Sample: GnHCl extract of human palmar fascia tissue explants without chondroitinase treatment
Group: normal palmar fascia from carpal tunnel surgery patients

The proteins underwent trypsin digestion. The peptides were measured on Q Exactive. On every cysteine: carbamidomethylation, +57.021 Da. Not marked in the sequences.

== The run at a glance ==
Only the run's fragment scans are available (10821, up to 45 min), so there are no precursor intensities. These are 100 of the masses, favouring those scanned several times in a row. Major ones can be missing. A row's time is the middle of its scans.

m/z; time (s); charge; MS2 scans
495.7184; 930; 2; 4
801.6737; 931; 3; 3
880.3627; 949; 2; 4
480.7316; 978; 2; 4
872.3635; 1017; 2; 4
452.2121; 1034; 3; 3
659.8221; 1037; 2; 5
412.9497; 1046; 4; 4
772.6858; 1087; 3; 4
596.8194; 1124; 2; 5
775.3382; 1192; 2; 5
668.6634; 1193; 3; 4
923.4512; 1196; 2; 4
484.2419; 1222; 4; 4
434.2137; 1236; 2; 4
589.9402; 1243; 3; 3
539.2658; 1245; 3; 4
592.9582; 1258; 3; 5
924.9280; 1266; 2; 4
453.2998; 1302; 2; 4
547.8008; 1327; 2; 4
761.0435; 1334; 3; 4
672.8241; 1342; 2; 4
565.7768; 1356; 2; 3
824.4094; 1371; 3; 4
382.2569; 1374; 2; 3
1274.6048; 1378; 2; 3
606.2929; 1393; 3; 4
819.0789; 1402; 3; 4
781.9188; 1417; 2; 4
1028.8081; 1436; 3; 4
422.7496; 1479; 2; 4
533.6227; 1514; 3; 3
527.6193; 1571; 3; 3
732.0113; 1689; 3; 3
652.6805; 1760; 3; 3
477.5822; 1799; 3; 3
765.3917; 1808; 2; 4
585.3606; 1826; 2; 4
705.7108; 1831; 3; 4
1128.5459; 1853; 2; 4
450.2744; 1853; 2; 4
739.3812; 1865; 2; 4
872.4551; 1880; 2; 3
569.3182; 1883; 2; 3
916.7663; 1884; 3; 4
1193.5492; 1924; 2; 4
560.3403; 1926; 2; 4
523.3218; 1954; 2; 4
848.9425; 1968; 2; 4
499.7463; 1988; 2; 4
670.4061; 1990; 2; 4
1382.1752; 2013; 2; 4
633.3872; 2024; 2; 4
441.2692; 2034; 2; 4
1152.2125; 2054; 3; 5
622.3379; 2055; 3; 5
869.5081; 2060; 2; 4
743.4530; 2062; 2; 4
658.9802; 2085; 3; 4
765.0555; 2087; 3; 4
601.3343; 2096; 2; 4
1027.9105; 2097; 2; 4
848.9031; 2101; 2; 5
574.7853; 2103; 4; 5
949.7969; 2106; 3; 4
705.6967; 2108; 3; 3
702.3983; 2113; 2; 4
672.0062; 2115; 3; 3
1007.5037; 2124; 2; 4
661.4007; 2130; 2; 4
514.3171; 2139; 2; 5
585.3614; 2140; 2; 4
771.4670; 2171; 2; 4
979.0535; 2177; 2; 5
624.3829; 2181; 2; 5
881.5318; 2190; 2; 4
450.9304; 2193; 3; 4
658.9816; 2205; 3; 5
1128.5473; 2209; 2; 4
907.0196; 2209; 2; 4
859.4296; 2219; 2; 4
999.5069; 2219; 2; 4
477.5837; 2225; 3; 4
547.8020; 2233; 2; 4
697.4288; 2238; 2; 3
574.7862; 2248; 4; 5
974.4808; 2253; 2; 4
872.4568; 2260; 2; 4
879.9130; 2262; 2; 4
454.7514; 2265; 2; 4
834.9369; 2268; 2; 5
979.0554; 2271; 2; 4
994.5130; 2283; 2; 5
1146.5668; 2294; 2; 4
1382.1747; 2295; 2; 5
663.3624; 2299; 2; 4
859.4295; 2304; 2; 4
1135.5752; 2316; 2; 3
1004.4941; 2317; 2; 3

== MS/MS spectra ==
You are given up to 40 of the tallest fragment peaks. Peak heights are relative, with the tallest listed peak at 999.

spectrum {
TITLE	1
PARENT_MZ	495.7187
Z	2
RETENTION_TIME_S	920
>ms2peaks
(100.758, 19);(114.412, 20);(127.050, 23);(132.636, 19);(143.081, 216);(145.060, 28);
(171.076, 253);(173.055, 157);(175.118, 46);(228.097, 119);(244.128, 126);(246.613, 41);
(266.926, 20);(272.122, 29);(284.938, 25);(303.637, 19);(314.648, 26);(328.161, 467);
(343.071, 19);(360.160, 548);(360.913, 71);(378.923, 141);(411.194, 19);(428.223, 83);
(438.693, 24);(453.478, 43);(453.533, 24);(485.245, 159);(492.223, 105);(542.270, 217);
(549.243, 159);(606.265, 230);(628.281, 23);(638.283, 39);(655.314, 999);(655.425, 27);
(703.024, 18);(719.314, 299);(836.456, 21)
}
Peptide call: DGVP(+15.99)GGP(+15.99)GM(+15.99)R
Posterior probability: 0.75
Source protein: Collagen alpha-1(III) chain (COL3A1, P02461), if the peptide is right
Peak identities:
| m/z | ion |
|---|---|
| 175.118 | y1 |
| 492.223 | y4 |
| 549.243 | y5 |
| 606.265 | y6 |
| 303.637 | y6++ |
| 719.314 | y7 |
| 360.160 | y7++ |
| 173.055 | b2 |
| 272.122 | b3 |
| 428.223 | y4-CH4SO |
| 485.245 | y5-CH4SO |
| 542.270 | y6-CH4SO |
| 655.314 | y7-CH4SO |
| 328.161 | y7-CH4SO++ |
| 145.060 | a2 |
| 244.128 | a3 |
| 228.097 | internal-P(+15.99)GG |

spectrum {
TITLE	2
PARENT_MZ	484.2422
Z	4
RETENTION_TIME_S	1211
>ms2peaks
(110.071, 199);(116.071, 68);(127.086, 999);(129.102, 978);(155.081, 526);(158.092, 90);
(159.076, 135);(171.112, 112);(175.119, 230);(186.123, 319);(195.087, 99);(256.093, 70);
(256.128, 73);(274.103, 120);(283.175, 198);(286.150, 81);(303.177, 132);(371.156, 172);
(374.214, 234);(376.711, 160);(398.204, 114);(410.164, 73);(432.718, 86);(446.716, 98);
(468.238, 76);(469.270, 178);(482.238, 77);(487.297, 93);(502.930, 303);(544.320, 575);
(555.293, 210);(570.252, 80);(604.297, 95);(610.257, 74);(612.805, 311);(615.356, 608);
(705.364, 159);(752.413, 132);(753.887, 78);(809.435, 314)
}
Peptide call: GPTGDPGKN(+0.98)GDKGHAGLAGAR
Posterior probability: 0.98
Source protein: Collagen alpha-2(I) chain (COL1A2, P08123)
Peak identities:
| m/z | ion |
|---|---|
| 175.119 | y1 |
| 303.177 | y3 |
| 374.214 | y4 |
| 487.297 | y5 |
| 544.320 | y6 |
| 615.356 | y7 |
| 752.413 | y8 |
| 376.711 | y8++ |
| 809.435 | y9 |
| 469.270 | y10++ |
| 555.293 | y12++ |
| 612.805 | y13++ |
| 705.364 | y15++ |
| 753.887 | y16++ |
| 502.930 | y16+++ |
| 155.081 | b2 |
| 256.128 | b3 |
| 158.092 | y1-NH3 |
| 286.150 | y3-NH3 |
| 604.297 | y13-NH3++ |
| 410.164 | b5-H2O |
| 127.086 | a2 |
| 159.076 | internal-TG |
| 171.112 | internal-GL |
| 186.123 | internal-GK |
| 195.087 | internal-GH |
| 256.093 | internal-TGD-H2O |
| 274.103 | internal-TGD |
| 283.175 | internal-PGK |
| 371.156 | internal-PTGD |
| 398.204 | internal-DPGK |
| 570.252 | internal-PGKN(+0.98)GD |
| 110.071 | H immonium |

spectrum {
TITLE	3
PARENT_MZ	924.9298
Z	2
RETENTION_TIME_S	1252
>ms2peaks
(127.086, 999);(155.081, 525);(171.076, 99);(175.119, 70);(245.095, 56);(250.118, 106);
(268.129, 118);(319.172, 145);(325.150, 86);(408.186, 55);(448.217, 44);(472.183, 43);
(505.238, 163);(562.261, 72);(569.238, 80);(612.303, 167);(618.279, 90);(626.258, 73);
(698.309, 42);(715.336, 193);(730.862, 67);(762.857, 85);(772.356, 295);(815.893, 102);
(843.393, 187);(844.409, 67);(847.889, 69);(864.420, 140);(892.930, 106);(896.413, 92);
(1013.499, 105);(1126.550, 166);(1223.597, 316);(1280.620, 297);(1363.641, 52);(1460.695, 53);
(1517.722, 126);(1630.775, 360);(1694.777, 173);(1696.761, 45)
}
Peptide call: GPP(+15.99)GPM(+15.99)GPP(+15.99)GLAGPP(+15.99)GESGR
Posterior probability: 0.55
Alternative assignments: GPP(+15.99)GP(+15.99)MGPP(+15.99)GLAGPP(+15.99)GESGR, 0.35
The fragments leave the site open.
Source protein: Collagen alpha-1(I) chain (COL1A1, P02452)
Peak identities (best match):
| m/z | ion |
|---|---|
| 175.119 | y1 |
| 319.172 | y3 |
| 448.217 | y4 |
| 505.238 | y5 |
| 618.279 | y6 |
| 715.336 | y7 |
| 772.356 | y8 |
| 843.393 | y9 |
| 1013.499 | y11 |
| 1126.550 | y12 |
| 1223.597 | y13 |
| 612.303 | y13++ |
| 1280.620 | y14 |
| 762.857 | y16++ |
| 1694.777 | y18 |
| 847.889 | y18++ |
| 896.413 | y19++ |
| 155.081 | b2 |
| 268.129 | b3 |
| 325.150 | b4 |
| 569.238 | b6 |
| 626.258 | b7 |
| 698.309 | y7-NH3 |
| 730.862 | y16-CH4SO++ |
| 1517.722 | y17-CH4SO |
| 1630.775 | y18-CH4SO |
| 815.893 | y18-CH4SO++ |
| 864.420 | y19-CH4SO++ |
| 250.118 | b3-H2O |
| 562.261 | b7-CH4SO |
| 127.086 | a2 |
| 892.930 | precursor-CH4SO++ |
| 171.076 | internal-P(+15.99)G |
| 245.095 | internal-PM(+15.99) |
| 472.183 | internal-P(+15.99)GPM(+15.99)G |

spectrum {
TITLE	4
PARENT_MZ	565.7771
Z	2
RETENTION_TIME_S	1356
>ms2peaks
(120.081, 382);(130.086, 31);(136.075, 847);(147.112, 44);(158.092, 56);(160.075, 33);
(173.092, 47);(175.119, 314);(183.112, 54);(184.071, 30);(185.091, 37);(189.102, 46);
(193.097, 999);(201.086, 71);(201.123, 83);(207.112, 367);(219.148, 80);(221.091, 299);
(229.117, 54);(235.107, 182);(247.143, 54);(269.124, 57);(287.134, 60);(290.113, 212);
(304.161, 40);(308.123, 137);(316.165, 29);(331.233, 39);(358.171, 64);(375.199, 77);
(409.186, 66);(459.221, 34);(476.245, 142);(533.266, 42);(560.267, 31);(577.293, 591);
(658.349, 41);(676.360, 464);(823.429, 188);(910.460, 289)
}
Peptide call: GYSFVTTAER
Posterior probability: 0.99
Source protein: Actin, alpha skeletal muscle (ACTA1, P68133) (or a close relative)
Peak identities:
| m/z | ion |
|---|---|
| 175.119 | y1 |
| 304.161 | y2 |
| 375.199 | y3 |
| 476.245 | y4 |
| 577.293 | y5 |
| 676.360 | y6 |
| 823.429 | y7 |
| 910.460 | y8 |
| 221.091 | b2 |
| 308.123 | b3 |
| 158.092 | y1-NH3 |
| 287.134 | y2-NH3 |
| 358.171 | y3-NH3 |
| 459.221 | y4-NH3 |
| 560.267 | y5-NH3 |
| 658.349 | y6-H2O |
| 290.113 | b3-H2O |
| 193.097 | a2 |
| 173.092 | internal-TA |
| 183.112 | internal-VT-H2O |
| 201.086 | internal-AE |
| 201.123 | internal-VT |
| 207.112 | internal-SF-CO |
| 219.148 | internal-FV-CO |
| 235.107 | internal-SF |
| 247.143 | internal-FV |
| 120.081 | F immonium |
| 136.075 | Y immonium |

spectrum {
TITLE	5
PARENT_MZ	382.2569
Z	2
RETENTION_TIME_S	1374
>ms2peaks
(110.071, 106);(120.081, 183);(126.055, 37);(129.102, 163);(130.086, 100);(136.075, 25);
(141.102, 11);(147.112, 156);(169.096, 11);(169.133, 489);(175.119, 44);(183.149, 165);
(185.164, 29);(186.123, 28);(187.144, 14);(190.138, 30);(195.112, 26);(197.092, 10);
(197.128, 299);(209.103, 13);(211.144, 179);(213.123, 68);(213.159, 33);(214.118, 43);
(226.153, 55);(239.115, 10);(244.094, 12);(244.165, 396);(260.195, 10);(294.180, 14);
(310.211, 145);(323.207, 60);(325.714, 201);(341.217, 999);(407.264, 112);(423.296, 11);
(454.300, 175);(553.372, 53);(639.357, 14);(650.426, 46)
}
Peptide call: LPVLPPK
Posterior probability: 0.99
Source protein: Mimecan (OGN, P20774)
Peak identities:
| m/z | ion |
|---|---|
| 147.112 | y1 |
| 244.165 | y2 |
| 341.217 | y3 |
| 454.300 | y4 |
| 553.372 | y5 |
| 650.426 | y6 |
| 325.714 | y6++ |
| 211.144 | b2 |
| 310.211 | b3 |
| 423.296 | b4 |
| 129.102 | y1-H2O |
| 130.086 | y1-NH3 |
| 226.153 | y2-H2O |
| 323.207 | y3-H2O |
| 183.149 | a2 |
| 169.133 | internal-PV-CO |
| 185.164 | internal-VL-CO |
| 195.112 | internal-PP |
| 197.128 | internal-PV |
| 213.159 | internal-VL |
| 407.264 | internal-PVLP |

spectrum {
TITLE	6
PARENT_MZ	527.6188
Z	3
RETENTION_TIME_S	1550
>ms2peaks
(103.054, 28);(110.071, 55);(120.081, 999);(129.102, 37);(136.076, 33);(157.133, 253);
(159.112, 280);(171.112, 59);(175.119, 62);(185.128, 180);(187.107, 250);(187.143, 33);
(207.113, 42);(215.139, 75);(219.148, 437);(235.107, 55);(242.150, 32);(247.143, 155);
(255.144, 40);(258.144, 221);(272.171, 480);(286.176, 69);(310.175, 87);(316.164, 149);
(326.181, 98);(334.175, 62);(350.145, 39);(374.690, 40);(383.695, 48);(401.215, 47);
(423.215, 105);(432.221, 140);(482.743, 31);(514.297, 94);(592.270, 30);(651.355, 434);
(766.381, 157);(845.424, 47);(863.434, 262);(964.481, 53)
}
Peptide call: VFSVAITPDHLEPR
Posterior probability: 0.99
Source protein: Collagen alpha-1(VI) chain (COL6A1, P12109)
Peak identities:
| m/z | ion |
|---|---|
| 175.119 | y1 |
| 272.171 | y2 |
| 401.215 | y3 |
| 514.297 | y4 |
| 651.355 | y5 |
| 326.181 | y5++ |
| 766.381 | y6 |
| 383.695 | y6++ |
| 863.434 | y7 |
| 432.221 | y7++ |
| 964.481 | y8 |
| 482.743 | y8++ |
| 247.143 | b2 |
| 334.175 | b3 |
| 255.144 | y2-NH3 |
| 374.690 | y6-H2O++ |
| 845.424 | y7-H2O |
| 423.215 | y7-H2O++ |
| 316.164 | b3-H2O |
| 219.148 | a2 |
| 157.133 | internal-AI-CO |
| 159.112 | internal-SV-CO |
| 171.112 | internal-VA |
| 185.128 | internal-AI |
| 187.107 | internal-SV |
| 187.143 | internal-IT-CO |
| 207.113 | internal-FS-CO |
| 215.139 | internal-IT |
| 235.107 | internal-FS |
| 258.144 | internal-SVA |
| 286.176 | internal-AIT |
| 350.145 | internal-PDH |
| 592.270 | internal-PDHLE |
| 110.071 | H immonium |
| 120.081 | F immonium |

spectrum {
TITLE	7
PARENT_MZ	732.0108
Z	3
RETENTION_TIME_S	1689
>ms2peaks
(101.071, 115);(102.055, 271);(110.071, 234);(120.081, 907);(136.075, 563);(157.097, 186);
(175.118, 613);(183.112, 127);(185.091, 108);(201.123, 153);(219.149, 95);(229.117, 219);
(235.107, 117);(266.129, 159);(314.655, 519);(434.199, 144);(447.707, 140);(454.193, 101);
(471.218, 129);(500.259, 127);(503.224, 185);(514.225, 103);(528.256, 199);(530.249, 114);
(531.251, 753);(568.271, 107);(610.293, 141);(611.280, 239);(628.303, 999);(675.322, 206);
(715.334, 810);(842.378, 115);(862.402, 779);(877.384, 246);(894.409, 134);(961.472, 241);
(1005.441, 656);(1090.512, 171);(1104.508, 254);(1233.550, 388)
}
Peptide call: YGGLHFSDQVEVFSPPGSDR
Posterior probability: 0.99
Source protein: Collagen alpha-2(VI) chain (COL6A2, P12110)
Peak identities:
| m/z | ion |
|---|---|
| 175.118 | y1 |
| 434.199 | y4 |
| 531.251 | y5 |
| 266.129 | y5++ |
| 628.303 | y6 |
| 314.655 | y6++ |
| 715.334 | y7 |
| 862.402 | y8 |
| 961.472 | y9 |
| 1090.512 | y10 |
| 528.256 | b5 |
| 675.322 | b6 |
| 877.384 | b8 |
| 1005.441 | b9 |
| 503.224 | b9++ |
| 1104.508 | b10 |
| 1233.550 | b11 |
| 514.225 | y5-NH3 |
| 610.293 | y6-H2O |
| 611.280 | y6-NH3 |
| 500.259 | a5 |
| 157.097 | internal-SP-CO |
| 185.091 | internal-SP |
| 201.123 | internal-VE-CO |
| 229.117 | internal-VE |
| 235.107 | internal-FS |
| 454.193 | internal-PPGSD |
| 101.071 | Q immonium |
| 102.055 | E immonium |
| 110.071 | H immonium |
| 120.081 | F immonium |
| 136.075 | Y immonium |

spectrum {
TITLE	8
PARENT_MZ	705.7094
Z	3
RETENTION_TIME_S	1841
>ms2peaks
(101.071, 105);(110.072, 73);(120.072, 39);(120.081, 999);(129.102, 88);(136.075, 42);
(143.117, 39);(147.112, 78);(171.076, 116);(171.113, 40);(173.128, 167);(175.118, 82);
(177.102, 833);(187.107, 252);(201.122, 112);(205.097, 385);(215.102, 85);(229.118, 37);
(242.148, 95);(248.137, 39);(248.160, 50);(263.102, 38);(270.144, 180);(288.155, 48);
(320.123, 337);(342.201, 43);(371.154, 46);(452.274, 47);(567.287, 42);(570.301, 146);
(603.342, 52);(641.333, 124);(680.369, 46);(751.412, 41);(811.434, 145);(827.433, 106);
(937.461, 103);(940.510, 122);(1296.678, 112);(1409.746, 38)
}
Peptide call: GFDVSSILDLQLSHNQLTK
Posterior probability: 0.90
Source protein: Keratocan (KERA, O60938)
Peak identities:
| m/z | ion |
|---|---|
| 147.112 | y1 |
| 248.160 | y2 |
| 603.342 | y5 |
| 827.433 | y7 |
| 940.510 | y8 |
| 1296.678 | y11 |
| 205.097 | b2 |
| 320.123 | b3 |
| 129.102 | y1-H2O |
| 177.102 | a2 |
| 173.128 | internal-SI-CO |
| 187.107 | internal-VS |
| 201.122 | internal-SI |
| 215.102 | internal-DV |
| 229.118 | internal-LD |
| 242.148 | internal-LQ |
| 263.102 | internal-FD |
| 270.144 | internal-SSI-H2O |
| 288.155 | internal-SSI |
| 342.201 | internal-ILD |
| 101.071 | Q immonium |
| 110.072 | H immonium |
| 120.081 | F immonium |

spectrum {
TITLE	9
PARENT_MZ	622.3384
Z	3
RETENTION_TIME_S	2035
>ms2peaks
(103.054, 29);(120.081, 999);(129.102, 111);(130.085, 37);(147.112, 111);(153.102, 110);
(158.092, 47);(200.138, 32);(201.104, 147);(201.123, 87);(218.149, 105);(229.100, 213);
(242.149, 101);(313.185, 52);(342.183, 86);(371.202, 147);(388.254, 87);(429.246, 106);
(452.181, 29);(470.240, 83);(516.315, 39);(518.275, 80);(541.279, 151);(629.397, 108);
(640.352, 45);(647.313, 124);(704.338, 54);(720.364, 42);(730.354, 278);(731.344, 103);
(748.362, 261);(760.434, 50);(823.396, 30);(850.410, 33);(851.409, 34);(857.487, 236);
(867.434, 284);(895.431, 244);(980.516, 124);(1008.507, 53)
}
Peptide call: RVDFETFLPMLQAVAK
Posterior probability: 0.99
Source protein: Myosin light chain 6B (MYL6B, P14649)
Peak identities:
| m/z | ion |
|---|---|
| 147.112 | y1 |
| 218.149 | y2 |
| 388.254 | y4 |
| 516.315 | y5 |
| 629.397 | y6 |
| 760.434 | y7 |
| 857.487 | y8 |
| 429.246 | y8++ |
| 371.202 | b3 |
| 518.275 | b4 |
| 647.313 | b5 |
| 748.362 | b6 |
| 895.431 | b7 |
| 1008.507 | b8 |
| 129.102 | y1-H2O |
| 130.085 | y1-NH3 |
| 200.138 | y2-H2O |
| 201.123 | y2-NH3 |
| 120.081 | b2-NH3++ |
| 730.354 | b6-H2O |
| 731.344 | b6-NH3 |
| 720.364 | a6 |
| 867.434 | a7 |
| 980.516 | a8 |
| 201.104 | internal-PM-CO |
| 229.100 | internal-PM |
| 242.149 | internal-LQ |
| 313.185 | internal-LQA |
| 342.183 | internal-LPM |
| 470.240 | internal-PMLQ |
| 541.279 | internal-PMLQA |
| 640.352 | internal-PMLQAV |

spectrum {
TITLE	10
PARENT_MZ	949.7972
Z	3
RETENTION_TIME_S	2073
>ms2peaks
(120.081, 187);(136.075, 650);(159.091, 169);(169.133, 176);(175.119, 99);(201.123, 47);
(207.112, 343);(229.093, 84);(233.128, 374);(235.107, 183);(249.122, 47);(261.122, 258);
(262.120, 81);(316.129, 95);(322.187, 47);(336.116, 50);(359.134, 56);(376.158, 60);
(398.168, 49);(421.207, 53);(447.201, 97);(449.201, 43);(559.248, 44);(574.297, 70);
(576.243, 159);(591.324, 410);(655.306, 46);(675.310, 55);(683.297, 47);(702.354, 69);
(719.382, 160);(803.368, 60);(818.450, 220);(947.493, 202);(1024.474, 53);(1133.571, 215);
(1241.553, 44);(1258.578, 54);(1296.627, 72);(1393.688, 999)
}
Peptide call: AYYN(+0.98)GISLFNNPVPYWEVQPATFR
Posterior probability: 0.90
Source protein: Biglycan (BGN, P21810)
Peak identities:
| m/z | ion |
|---|---|
| 175.119 | y1 |
| 322.187 | y2 |
| 591.324 | y5 |
| 719.382 | y6 |
| 818.450 | y7 |
| 947.493 | y8 |
| 1133.571 | y9 |
| 1296.627 | y10 |
| 1393.688 | y11 |
| 235.107 | b2 |
| 398.168 | b3 |
| 683.297 | b6 |
| 1258.578 | b11 |
| 574.297 | y5-NH3 |
| 702.354 | y6-NH3 |
| 1241.553 | b11-NH3 |
| 207.112 | a2 |
| 655.306 | a6 |
| 201.123 | internal-IS |
| 229.093 | internal-NN |
| 233.128 | internal-PY-CO |
| 249.122 | internal-TF |
| 261.122 | internal-PY |
| 262.120 | internal-FN |
| 316.129 | internal-WE |
| 336.116 | internal-YN(+0.98)G |
| 376.158 | internal-FNN |
| 447.201 | internal-PYW |
| 449.201 | internal-YN(+0.98)GI |
| 576.243 | internal-PYWE |
| 675.310 | internal-PYWEV |
| 803.368 | internal-PYWEVQ |
| 120.081 | F immonium |
| 136.075 | Y immonium |
| 159.091 | W immonium |

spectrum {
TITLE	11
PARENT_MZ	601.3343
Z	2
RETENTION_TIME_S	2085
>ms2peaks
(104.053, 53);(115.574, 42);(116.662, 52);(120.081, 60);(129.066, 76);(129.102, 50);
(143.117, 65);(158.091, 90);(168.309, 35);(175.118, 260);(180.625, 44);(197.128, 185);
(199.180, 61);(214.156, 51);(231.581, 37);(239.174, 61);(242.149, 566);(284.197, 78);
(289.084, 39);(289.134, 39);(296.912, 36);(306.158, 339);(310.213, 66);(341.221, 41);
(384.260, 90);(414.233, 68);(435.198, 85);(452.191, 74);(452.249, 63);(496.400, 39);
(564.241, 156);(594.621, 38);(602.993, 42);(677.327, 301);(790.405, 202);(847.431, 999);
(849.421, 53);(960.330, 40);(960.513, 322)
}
Peptide call: AGLLGLLEEMR
Posterior probability: 0.99
Source protein: Myosin-7 (MYH7, P12883) (or a close relative)
Peak identities:
| m/z | ion |
|---|---|
| 175.118 | y1 |
| 306.158 | y2 |
| 435.198 | y3 |
| 564.241 | y4 |
| 677.327 | y5 |
| 790.405 | y6 |
| 847.431 | y7 |
| 960.513 | y8 |
| 129.066 | b2 |
| 242.149 | b3 |
| 158.091 | y1-NH3 |
| 289.134 | y2-NH3 |
| 214.156 | a3 |
| 284.197 | internal-GLL |
| 104.053 | M immonium |

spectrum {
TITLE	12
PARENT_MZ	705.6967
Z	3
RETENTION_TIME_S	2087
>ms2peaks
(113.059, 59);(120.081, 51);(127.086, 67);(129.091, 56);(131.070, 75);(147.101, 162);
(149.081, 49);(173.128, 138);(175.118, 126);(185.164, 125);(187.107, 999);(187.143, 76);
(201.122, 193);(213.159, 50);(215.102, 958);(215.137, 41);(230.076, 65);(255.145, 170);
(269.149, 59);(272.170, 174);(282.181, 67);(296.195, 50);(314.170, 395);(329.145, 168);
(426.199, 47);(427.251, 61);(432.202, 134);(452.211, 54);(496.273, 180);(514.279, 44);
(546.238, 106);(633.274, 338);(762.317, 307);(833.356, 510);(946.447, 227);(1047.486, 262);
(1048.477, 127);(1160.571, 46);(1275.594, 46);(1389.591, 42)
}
Peptide call: DVVLSIVNDLTIAESNCPR
Posterior probability: 0.99
Source protein: Collagen alpha-3(VI) chain (COL6A3, P12111)
Peak identities:
| m/z | ion |
|---|---|
| 175.118 | y1 |
| 272.170 | y2 |
| 432.202 | y3 |
| 546.238 | y4 |
| 633.274 | y5 |
| 762.317 | y6 |
| 833.356 | y7 |
| 946.447 | y8 |
| 1047.486 | y9 |
| 1160.571 | y10 |
| 1275.594 | y11 |
| 215.102 | b2 |
| 314.170 | b3 |
| 427.251 | b4 |
| 514.279 | b5 |
| 255.145 | y2-NH3 |
| 496.273 | b5-H2O |
| 187.107 | a2 |
| 173.128 | internal-LS-CO |
| 185.164 | internal-VL-CO |
| 187.143 | internal-LT-CO |
| 201.122 | internal-LS |
| 213.159 | internal-VL |
| 215.137 | internal-LT |
| 230.076 | internal-ND |
| 329.145 | internal-VND |

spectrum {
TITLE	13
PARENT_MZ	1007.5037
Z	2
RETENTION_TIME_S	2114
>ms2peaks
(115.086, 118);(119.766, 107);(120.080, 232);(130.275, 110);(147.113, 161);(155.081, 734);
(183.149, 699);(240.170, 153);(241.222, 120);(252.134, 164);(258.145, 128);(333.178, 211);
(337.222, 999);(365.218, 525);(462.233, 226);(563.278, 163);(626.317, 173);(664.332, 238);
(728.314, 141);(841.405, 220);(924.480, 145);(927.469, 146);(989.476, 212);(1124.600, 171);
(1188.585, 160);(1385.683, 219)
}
Peptide call: EAPGPINFTVFLTM(+15.99)FGEK
Posterior probability: 0.90
Source protein: Myosin regulatory light chain 2, ventricular/cardiac muscle isoform (MYL2, P10916) (or a close relative)
Peak identities:
| m/z | ion |
|---|---|
| 147.113 | y1 |
| 333.178 | y3 |
| 728.314 | y6 |
| 841.405 | y7 |
| 1188.585 | y10 |
| 927.469 | b9 |
| 258.145 | y2-H2O |
| 462.233 | y4-H2O |
| 563.278 | y5-CH4SO |
| 664.332 | y6-CH4SO |
| 924.480 | y8-CH4SO |
| 1124.600 | y10-CH4SO |
| 252.134 | internal-PGP |
| 365.218 | internal-PGPI |
| 120.080 | F immonium |

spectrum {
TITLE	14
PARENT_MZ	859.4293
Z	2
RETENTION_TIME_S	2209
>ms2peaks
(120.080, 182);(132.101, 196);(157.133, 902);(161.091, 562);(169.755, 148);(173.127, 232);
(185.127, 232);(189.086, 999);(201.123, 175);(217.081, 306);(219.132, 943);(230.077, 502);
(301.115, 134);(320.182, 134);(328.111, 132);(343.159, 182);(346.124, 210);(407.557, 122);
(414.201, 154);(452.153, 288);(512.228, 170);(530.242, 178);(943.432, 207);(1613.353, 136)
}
Peptide call: AISEELDNALNDITSL
Posterior probability: 0.90
Source protein: Tropomyosin beta chain (TPM2, P07951)
Peak identities:
| m/z | ion |
|---|---|
| 132.101 | y1 |
| 219.132 | y2 |
| 320.182 | y3 |
| 185.127 | b2 |
| 530.242 | b5 |
| 943.432 | b9 |
| 201.123 | y2-H2O |
| 512.228 | b5-H2O |
| 157.133 | a2 |
| 161.091 | internal-TS-CO |
| 189.086 | internal-TS |
| 217.081 | internal-SE |
| 230.077 | internal-DN |
| 301.115 | internal-DNA |
| 328.111 | internal-SEE-H2O |
| 343.159 | internal-LDN |
| 346.124 | internal-SEE |

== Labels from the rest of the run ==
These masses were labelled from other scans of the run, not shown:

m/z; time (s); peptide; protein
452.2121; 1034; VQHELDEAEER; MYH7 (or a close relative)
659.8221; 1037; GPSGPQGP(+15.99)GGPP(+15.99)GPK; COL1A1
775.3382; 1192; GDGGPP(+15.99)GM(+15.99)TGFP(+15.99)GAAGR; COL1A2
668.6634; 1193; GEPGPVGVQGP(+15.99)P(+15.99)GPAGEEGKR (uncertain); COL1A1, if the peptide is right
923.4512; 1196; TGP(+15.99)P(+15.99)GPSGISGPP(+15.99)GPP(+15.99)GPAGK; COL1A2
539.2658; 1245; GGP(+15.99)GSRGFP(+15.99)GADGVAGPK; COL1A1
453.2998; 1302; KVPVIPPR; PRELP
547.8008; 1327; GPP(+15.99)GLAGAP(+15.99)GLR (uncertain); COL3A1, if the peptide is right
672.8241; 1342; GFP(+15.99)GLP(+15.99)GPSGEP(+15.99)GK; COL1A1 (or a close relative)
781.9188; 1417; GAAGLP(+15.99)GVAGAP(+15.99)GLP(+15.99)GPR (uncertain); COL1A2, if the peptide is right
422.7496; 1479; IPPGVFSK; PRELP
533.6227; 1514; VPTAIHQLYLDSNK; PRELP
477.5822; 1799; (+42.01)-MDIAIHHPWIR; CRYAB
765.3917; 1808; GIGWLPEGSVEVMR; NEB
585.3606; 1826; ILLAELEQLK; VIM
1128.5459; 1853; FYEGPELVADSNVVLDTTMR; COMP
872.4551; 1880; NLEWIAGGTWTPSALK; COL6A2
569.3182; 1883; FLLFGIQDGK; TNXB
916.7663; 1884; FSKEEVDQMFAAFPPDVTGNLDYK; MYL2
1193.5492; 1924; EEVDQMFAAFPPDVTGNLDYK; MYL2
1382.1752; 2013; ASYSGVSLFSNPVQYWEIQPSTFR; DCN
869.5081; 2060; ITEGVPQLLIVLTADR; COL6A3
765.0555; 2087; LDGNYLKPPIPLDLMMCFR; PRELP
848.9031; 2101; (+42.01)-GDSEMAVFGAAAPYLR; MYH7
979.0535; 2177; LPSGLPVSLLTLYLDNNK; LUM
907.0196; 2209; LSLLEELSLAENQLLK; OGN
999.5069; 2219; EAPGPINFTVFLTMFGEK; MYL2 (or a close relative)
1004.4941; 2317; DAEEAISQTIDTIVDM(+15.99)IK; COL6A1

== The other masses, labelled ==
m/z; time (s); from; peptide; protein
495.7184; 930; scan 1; DGVP(+15.99)GGP(+15.99)GM(+15.99)R (uncertain); COL3A1, if the peptide is right
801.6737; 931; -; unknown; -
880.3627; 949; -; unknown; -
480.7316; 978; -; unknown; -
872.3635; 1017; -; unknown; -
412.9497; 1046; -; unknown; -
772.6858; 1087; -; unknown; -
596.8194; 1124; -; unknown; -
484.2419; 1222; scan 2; GPTGDPGKN(+0.98)GDKGHAGLAGAR; COL1A2
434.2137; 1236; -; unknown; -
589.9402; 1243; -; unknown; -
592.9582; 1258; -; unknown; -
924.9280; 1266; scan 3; GPP(+15.99)GPM(+15.99)GPP(+15.99)GLAGPP(+15.99)GESGR (site uncertain); COL1A1
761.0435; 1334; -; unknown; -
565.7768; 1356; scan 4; GYSFVTTAER; ACTA1 (or a close relative)
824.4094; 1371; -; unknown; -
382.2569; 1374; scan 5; LPVLPPK; OGN
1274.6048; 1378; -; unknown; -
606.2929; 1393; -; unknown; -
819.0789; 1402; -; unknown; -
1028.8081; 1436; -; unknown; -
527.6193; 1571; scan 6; VFSVAITPDHLEPR; COL6A1
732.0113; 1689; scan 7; YGGLHFSDQVEVFSPPGSDR; COL6A2
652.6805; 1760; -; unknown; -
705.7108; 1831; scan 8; GFDVSSILDLQLSHNQLTK; KERA
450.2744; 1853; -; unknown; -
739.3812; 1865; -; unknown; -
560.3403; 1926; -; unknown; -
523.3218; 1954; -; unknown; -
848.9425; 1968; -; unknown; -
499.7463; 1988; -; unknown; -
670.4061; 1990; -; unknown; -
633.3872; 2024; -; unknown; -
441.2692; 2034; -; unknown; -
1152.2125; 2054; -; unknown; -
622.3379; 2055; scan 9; RVDFETFLPMLQAVAK; MYL6B
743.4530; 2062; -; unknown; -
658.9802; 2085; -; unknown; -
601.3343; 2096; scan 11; AGLLGLLEEMR; MYH7 (or a close relative)
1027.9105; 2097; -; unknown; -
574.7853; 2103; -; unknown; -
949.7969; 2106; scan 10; AYYN(+0.98)GISLFNNPVPYWEVQPATFR; BGN
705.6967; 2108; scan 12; DVVLSIVNDLTIAESNCPR; COL6A3
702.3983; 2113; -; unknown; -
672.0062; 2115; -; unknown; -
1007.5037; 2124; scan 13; EAPGPINFTVFLTM(+15.99)FGEK; MYL2 (or a close relative)
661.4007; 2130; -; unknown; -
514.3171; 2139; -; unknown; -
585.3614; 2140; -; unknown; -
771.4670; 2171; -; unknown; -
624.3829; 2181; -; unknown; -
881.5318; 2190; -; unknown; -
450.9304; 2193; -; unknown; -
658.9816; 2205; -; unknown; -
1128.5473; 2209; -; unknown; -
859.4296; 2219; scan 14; AISEELDNALNDITSL; TPM2
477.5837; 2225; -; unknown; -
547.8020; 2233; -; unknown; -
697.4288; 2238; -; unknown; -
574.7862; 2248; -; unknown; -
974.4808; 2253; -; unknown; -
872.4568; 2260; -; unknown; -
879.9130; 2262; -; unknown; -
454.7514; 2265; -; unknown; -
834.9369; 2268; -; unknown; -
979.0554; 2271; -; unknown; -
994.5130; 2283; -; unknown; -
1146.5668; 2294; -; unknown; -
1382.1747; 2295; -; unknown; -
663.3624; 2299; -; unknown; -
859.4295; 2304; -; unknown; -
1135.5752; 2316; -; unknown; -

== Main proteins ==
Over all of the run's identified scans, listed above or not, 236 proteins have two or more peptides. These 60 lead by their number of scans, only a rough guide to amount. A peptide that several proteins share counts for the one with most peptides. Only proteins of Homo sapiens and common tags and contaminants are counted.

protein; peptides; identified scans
Titin (TTN, Q8WZ42); 492; 515
Myosin-7 (MYH7, P12883); 133; 274
Collagen alpha-2(I) chain (COL1A2, P08123); 67; 267
Collagen alpha-1(I) chain (COL1A1, P02452); 68; 228
Collagen alpha-3(VI) chain (COL6A3, P12111); 104; 187
Prolargin (PRELP, P51888); 24; 115
Tenascin-X (TNXB, P22105); 89; 111
Collagen alpha-1(III) chain (COL3A1, P02461); 45; 110
Collagen alpha-1(XII) chain (COL12A1, Q99715); 82; 98
Nebulin (NEB, P20929); 85; 85
Collagen alpha-1(VI) chain (COL6A1, P12109); 37; 80
Collagen alpha-2(VI) chain (COL6A2, P12110); 36; 67
Cartilage oligomeric matrix protein (COMP, P49747); 32; 67
Fibronectin (FN1, P02751); 50; 58
Vimentin (VIM, P08670); 35; 58
Decorin (DCN, P07585); 20; 58
Fibrillin-1 (FBN1, P35555); 47; 57
Actin, cytoplasmic 2 (ACTG1, P63261); 20; 53
Fibromodulin (FMOD, Q06828); 14; 53
Myosin regulatory light chain 2, ventricular/cardiac muscle isoform (MYL2, P10916); 17; 49
Biglycan (BGN, P21810); 16; 49
Myosin-binding protein C, slow-type (MYBPC1, Q00872); 41; 48
Tropomyosin alpha-3 chain (TPM3, P06753); 26; 44
Cartilage intermediate layer protein 1 (CILP, O75339); 21; 41
Actin, alpha skeletal muscle (ACTA1, P68133); 11; 39
Myosin light chain 1/3, skeletal muscle isoform (MYL1, P05976); 18; 36
Myosin-2 (MYH2, Q9UKX2); 31; 35
Tenascin (TNC, P24821); 27; 33
Lumican (LUM, P51884); 13; 31
Myosin light chain 3 (MYL3, P08590); 12; 31
Desmin (DES, P17661); 25; 30
Annexin A2 (ANXA2, P07355); 20; 28
Filamin-C (FLNC, Q14315); 26; 27
Basement membrane-specific heparan sulfate proteoglycan core protein (HSPG2, P98160); 26; 27
Thrombospondin-4 (THBS4, P35443); 19; 27
Albumin (ALB, P02768); 23; 25
Prelamin-A/C (LMNA, P02545); 22; 25
Myocilin (MYOC, Q99972); 19; 24
ATP synthase F(1) complex subunit alpha, mitochondrial (ATP5F1A, P25705); 20; 23
Transforming growth factor-beta-induced protein ig-h3 (TGFBI, Q15582); 16; 23
Asporin (ASPN, Q9BXN1); 14; 22
ATP synthase F(1) complex subunit beta, mitochondrial (ATP5F1B, P06576); 15; 21
Tropomyosin beta chain (TPM2, P07951); 14; 21
Myosin light chain 6B (MYL6B, P14649); 13; 21
Glyceraldehyde-3-phosphate dehydrogenase (GAPDH, P04406); 13; 19
Myomesin-2 (MYOM2, P54296); 18; 18
Keratin, type II cytoskeletal 1 (KRT1, P04264), a common contaminant; 15; 16
Collagen alpha-2(IV) chain (COL4A2, P08572); 13; 16
Creatine kinase S-type, mitochondrial (CKMT2, P17540); 12; 16
Clusterin (CLU, P10909); 12; 16
Mimecan (OGN, P20774); 12; 16
Alpha-actinin-2 (ACTN2, P35609); 15; 15
Histone H4 (H4C1, P62805); 7; 15
Sarcoplasmic/endoplasmic reticulum calcium ATPase 2 (ATP2A2, P16615); 13; 14
Keratin, type I cytoskeletal 10 (KRT10, P13645), a common contaminant; 13; 14
Creatine kinase M-type (CKM, P06732); 12; 14
Alpha-crystallin B chain (CRYAB, P02511); 9; 14
Troponin I, slow skeletal muscle (TNNI1, P19237); 9; 14
Cartilage intermediate layer protein 2 (CILP2, Q8IUL8); 11; 13
Myomesin-1 (MYOM1, P52179); 12; 12

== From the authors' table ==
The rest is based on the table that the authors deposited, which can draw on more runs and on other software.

**Dupuytren's cord versus normal palmar fascia: tissue proteome of human explants**

Cords dissected from Dupuytren's disease tissue were compared with normal palmar fascia from carpal tunnel surgery patients. Both were cultured briefly as explants and extracted with guanidine hydrochloride for label-free mass spectrometry. Dupuytren's cords are dense, collagen-rich bands that contract the fingers into flexion.

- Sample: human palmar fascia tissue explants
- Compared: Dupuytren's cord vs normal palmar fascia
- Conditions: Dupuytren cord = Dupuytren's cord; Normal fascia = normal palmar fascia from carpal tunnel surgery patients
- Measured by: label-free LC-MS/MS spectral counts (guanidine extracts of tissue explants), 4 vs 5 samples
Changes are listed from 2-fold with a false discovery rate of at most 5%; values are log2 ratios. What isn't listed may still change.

Of 444 proteins tested, 4 were higher and 6 lower in “Dupuytren cord” than in “Normal fascia”.

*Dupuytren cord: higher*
Gene	Description	Log2 ratio	Same direction in
POSTN	Periostin	+4.8	4/4
COL14A1	Collagen alpha-1(XIV) chain	+4.2	4/4
FLNA	Filamin-A	+2.8	4/4
COL3A1	Collagen alpha-1(III) chain	+1.5	4/4

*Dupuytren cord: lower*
Gene name	Protein name	Log2 ratio	Same direction in
MYOC	Myocilin	-4.4	4/4
VTN	Vitronectin	-3.0	4/4
CILP	Cartilage intermediate layer protein 1	-2.8	4/4
CLU	Clusterin	-2.5	4/4
AMBP	Protein AMBP	-1.5	4/4

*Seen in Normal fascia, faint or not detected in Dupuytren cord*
Gene	Protein	Replicates detected
PRG4	Proteoglycan 4	5/5

Periostin, collagen XIV and collagen III are higher in cord, which matches matrix remodelling and the known rise of periostin in Dupuytren's disease. Proteins lower in cord include CILP, myocilin, lubricin (PRG4), and the plasma-derived vitronectin and AMBP. The normal tissue comes from carpal tunnel surgery, so anatomical site differs between the groups.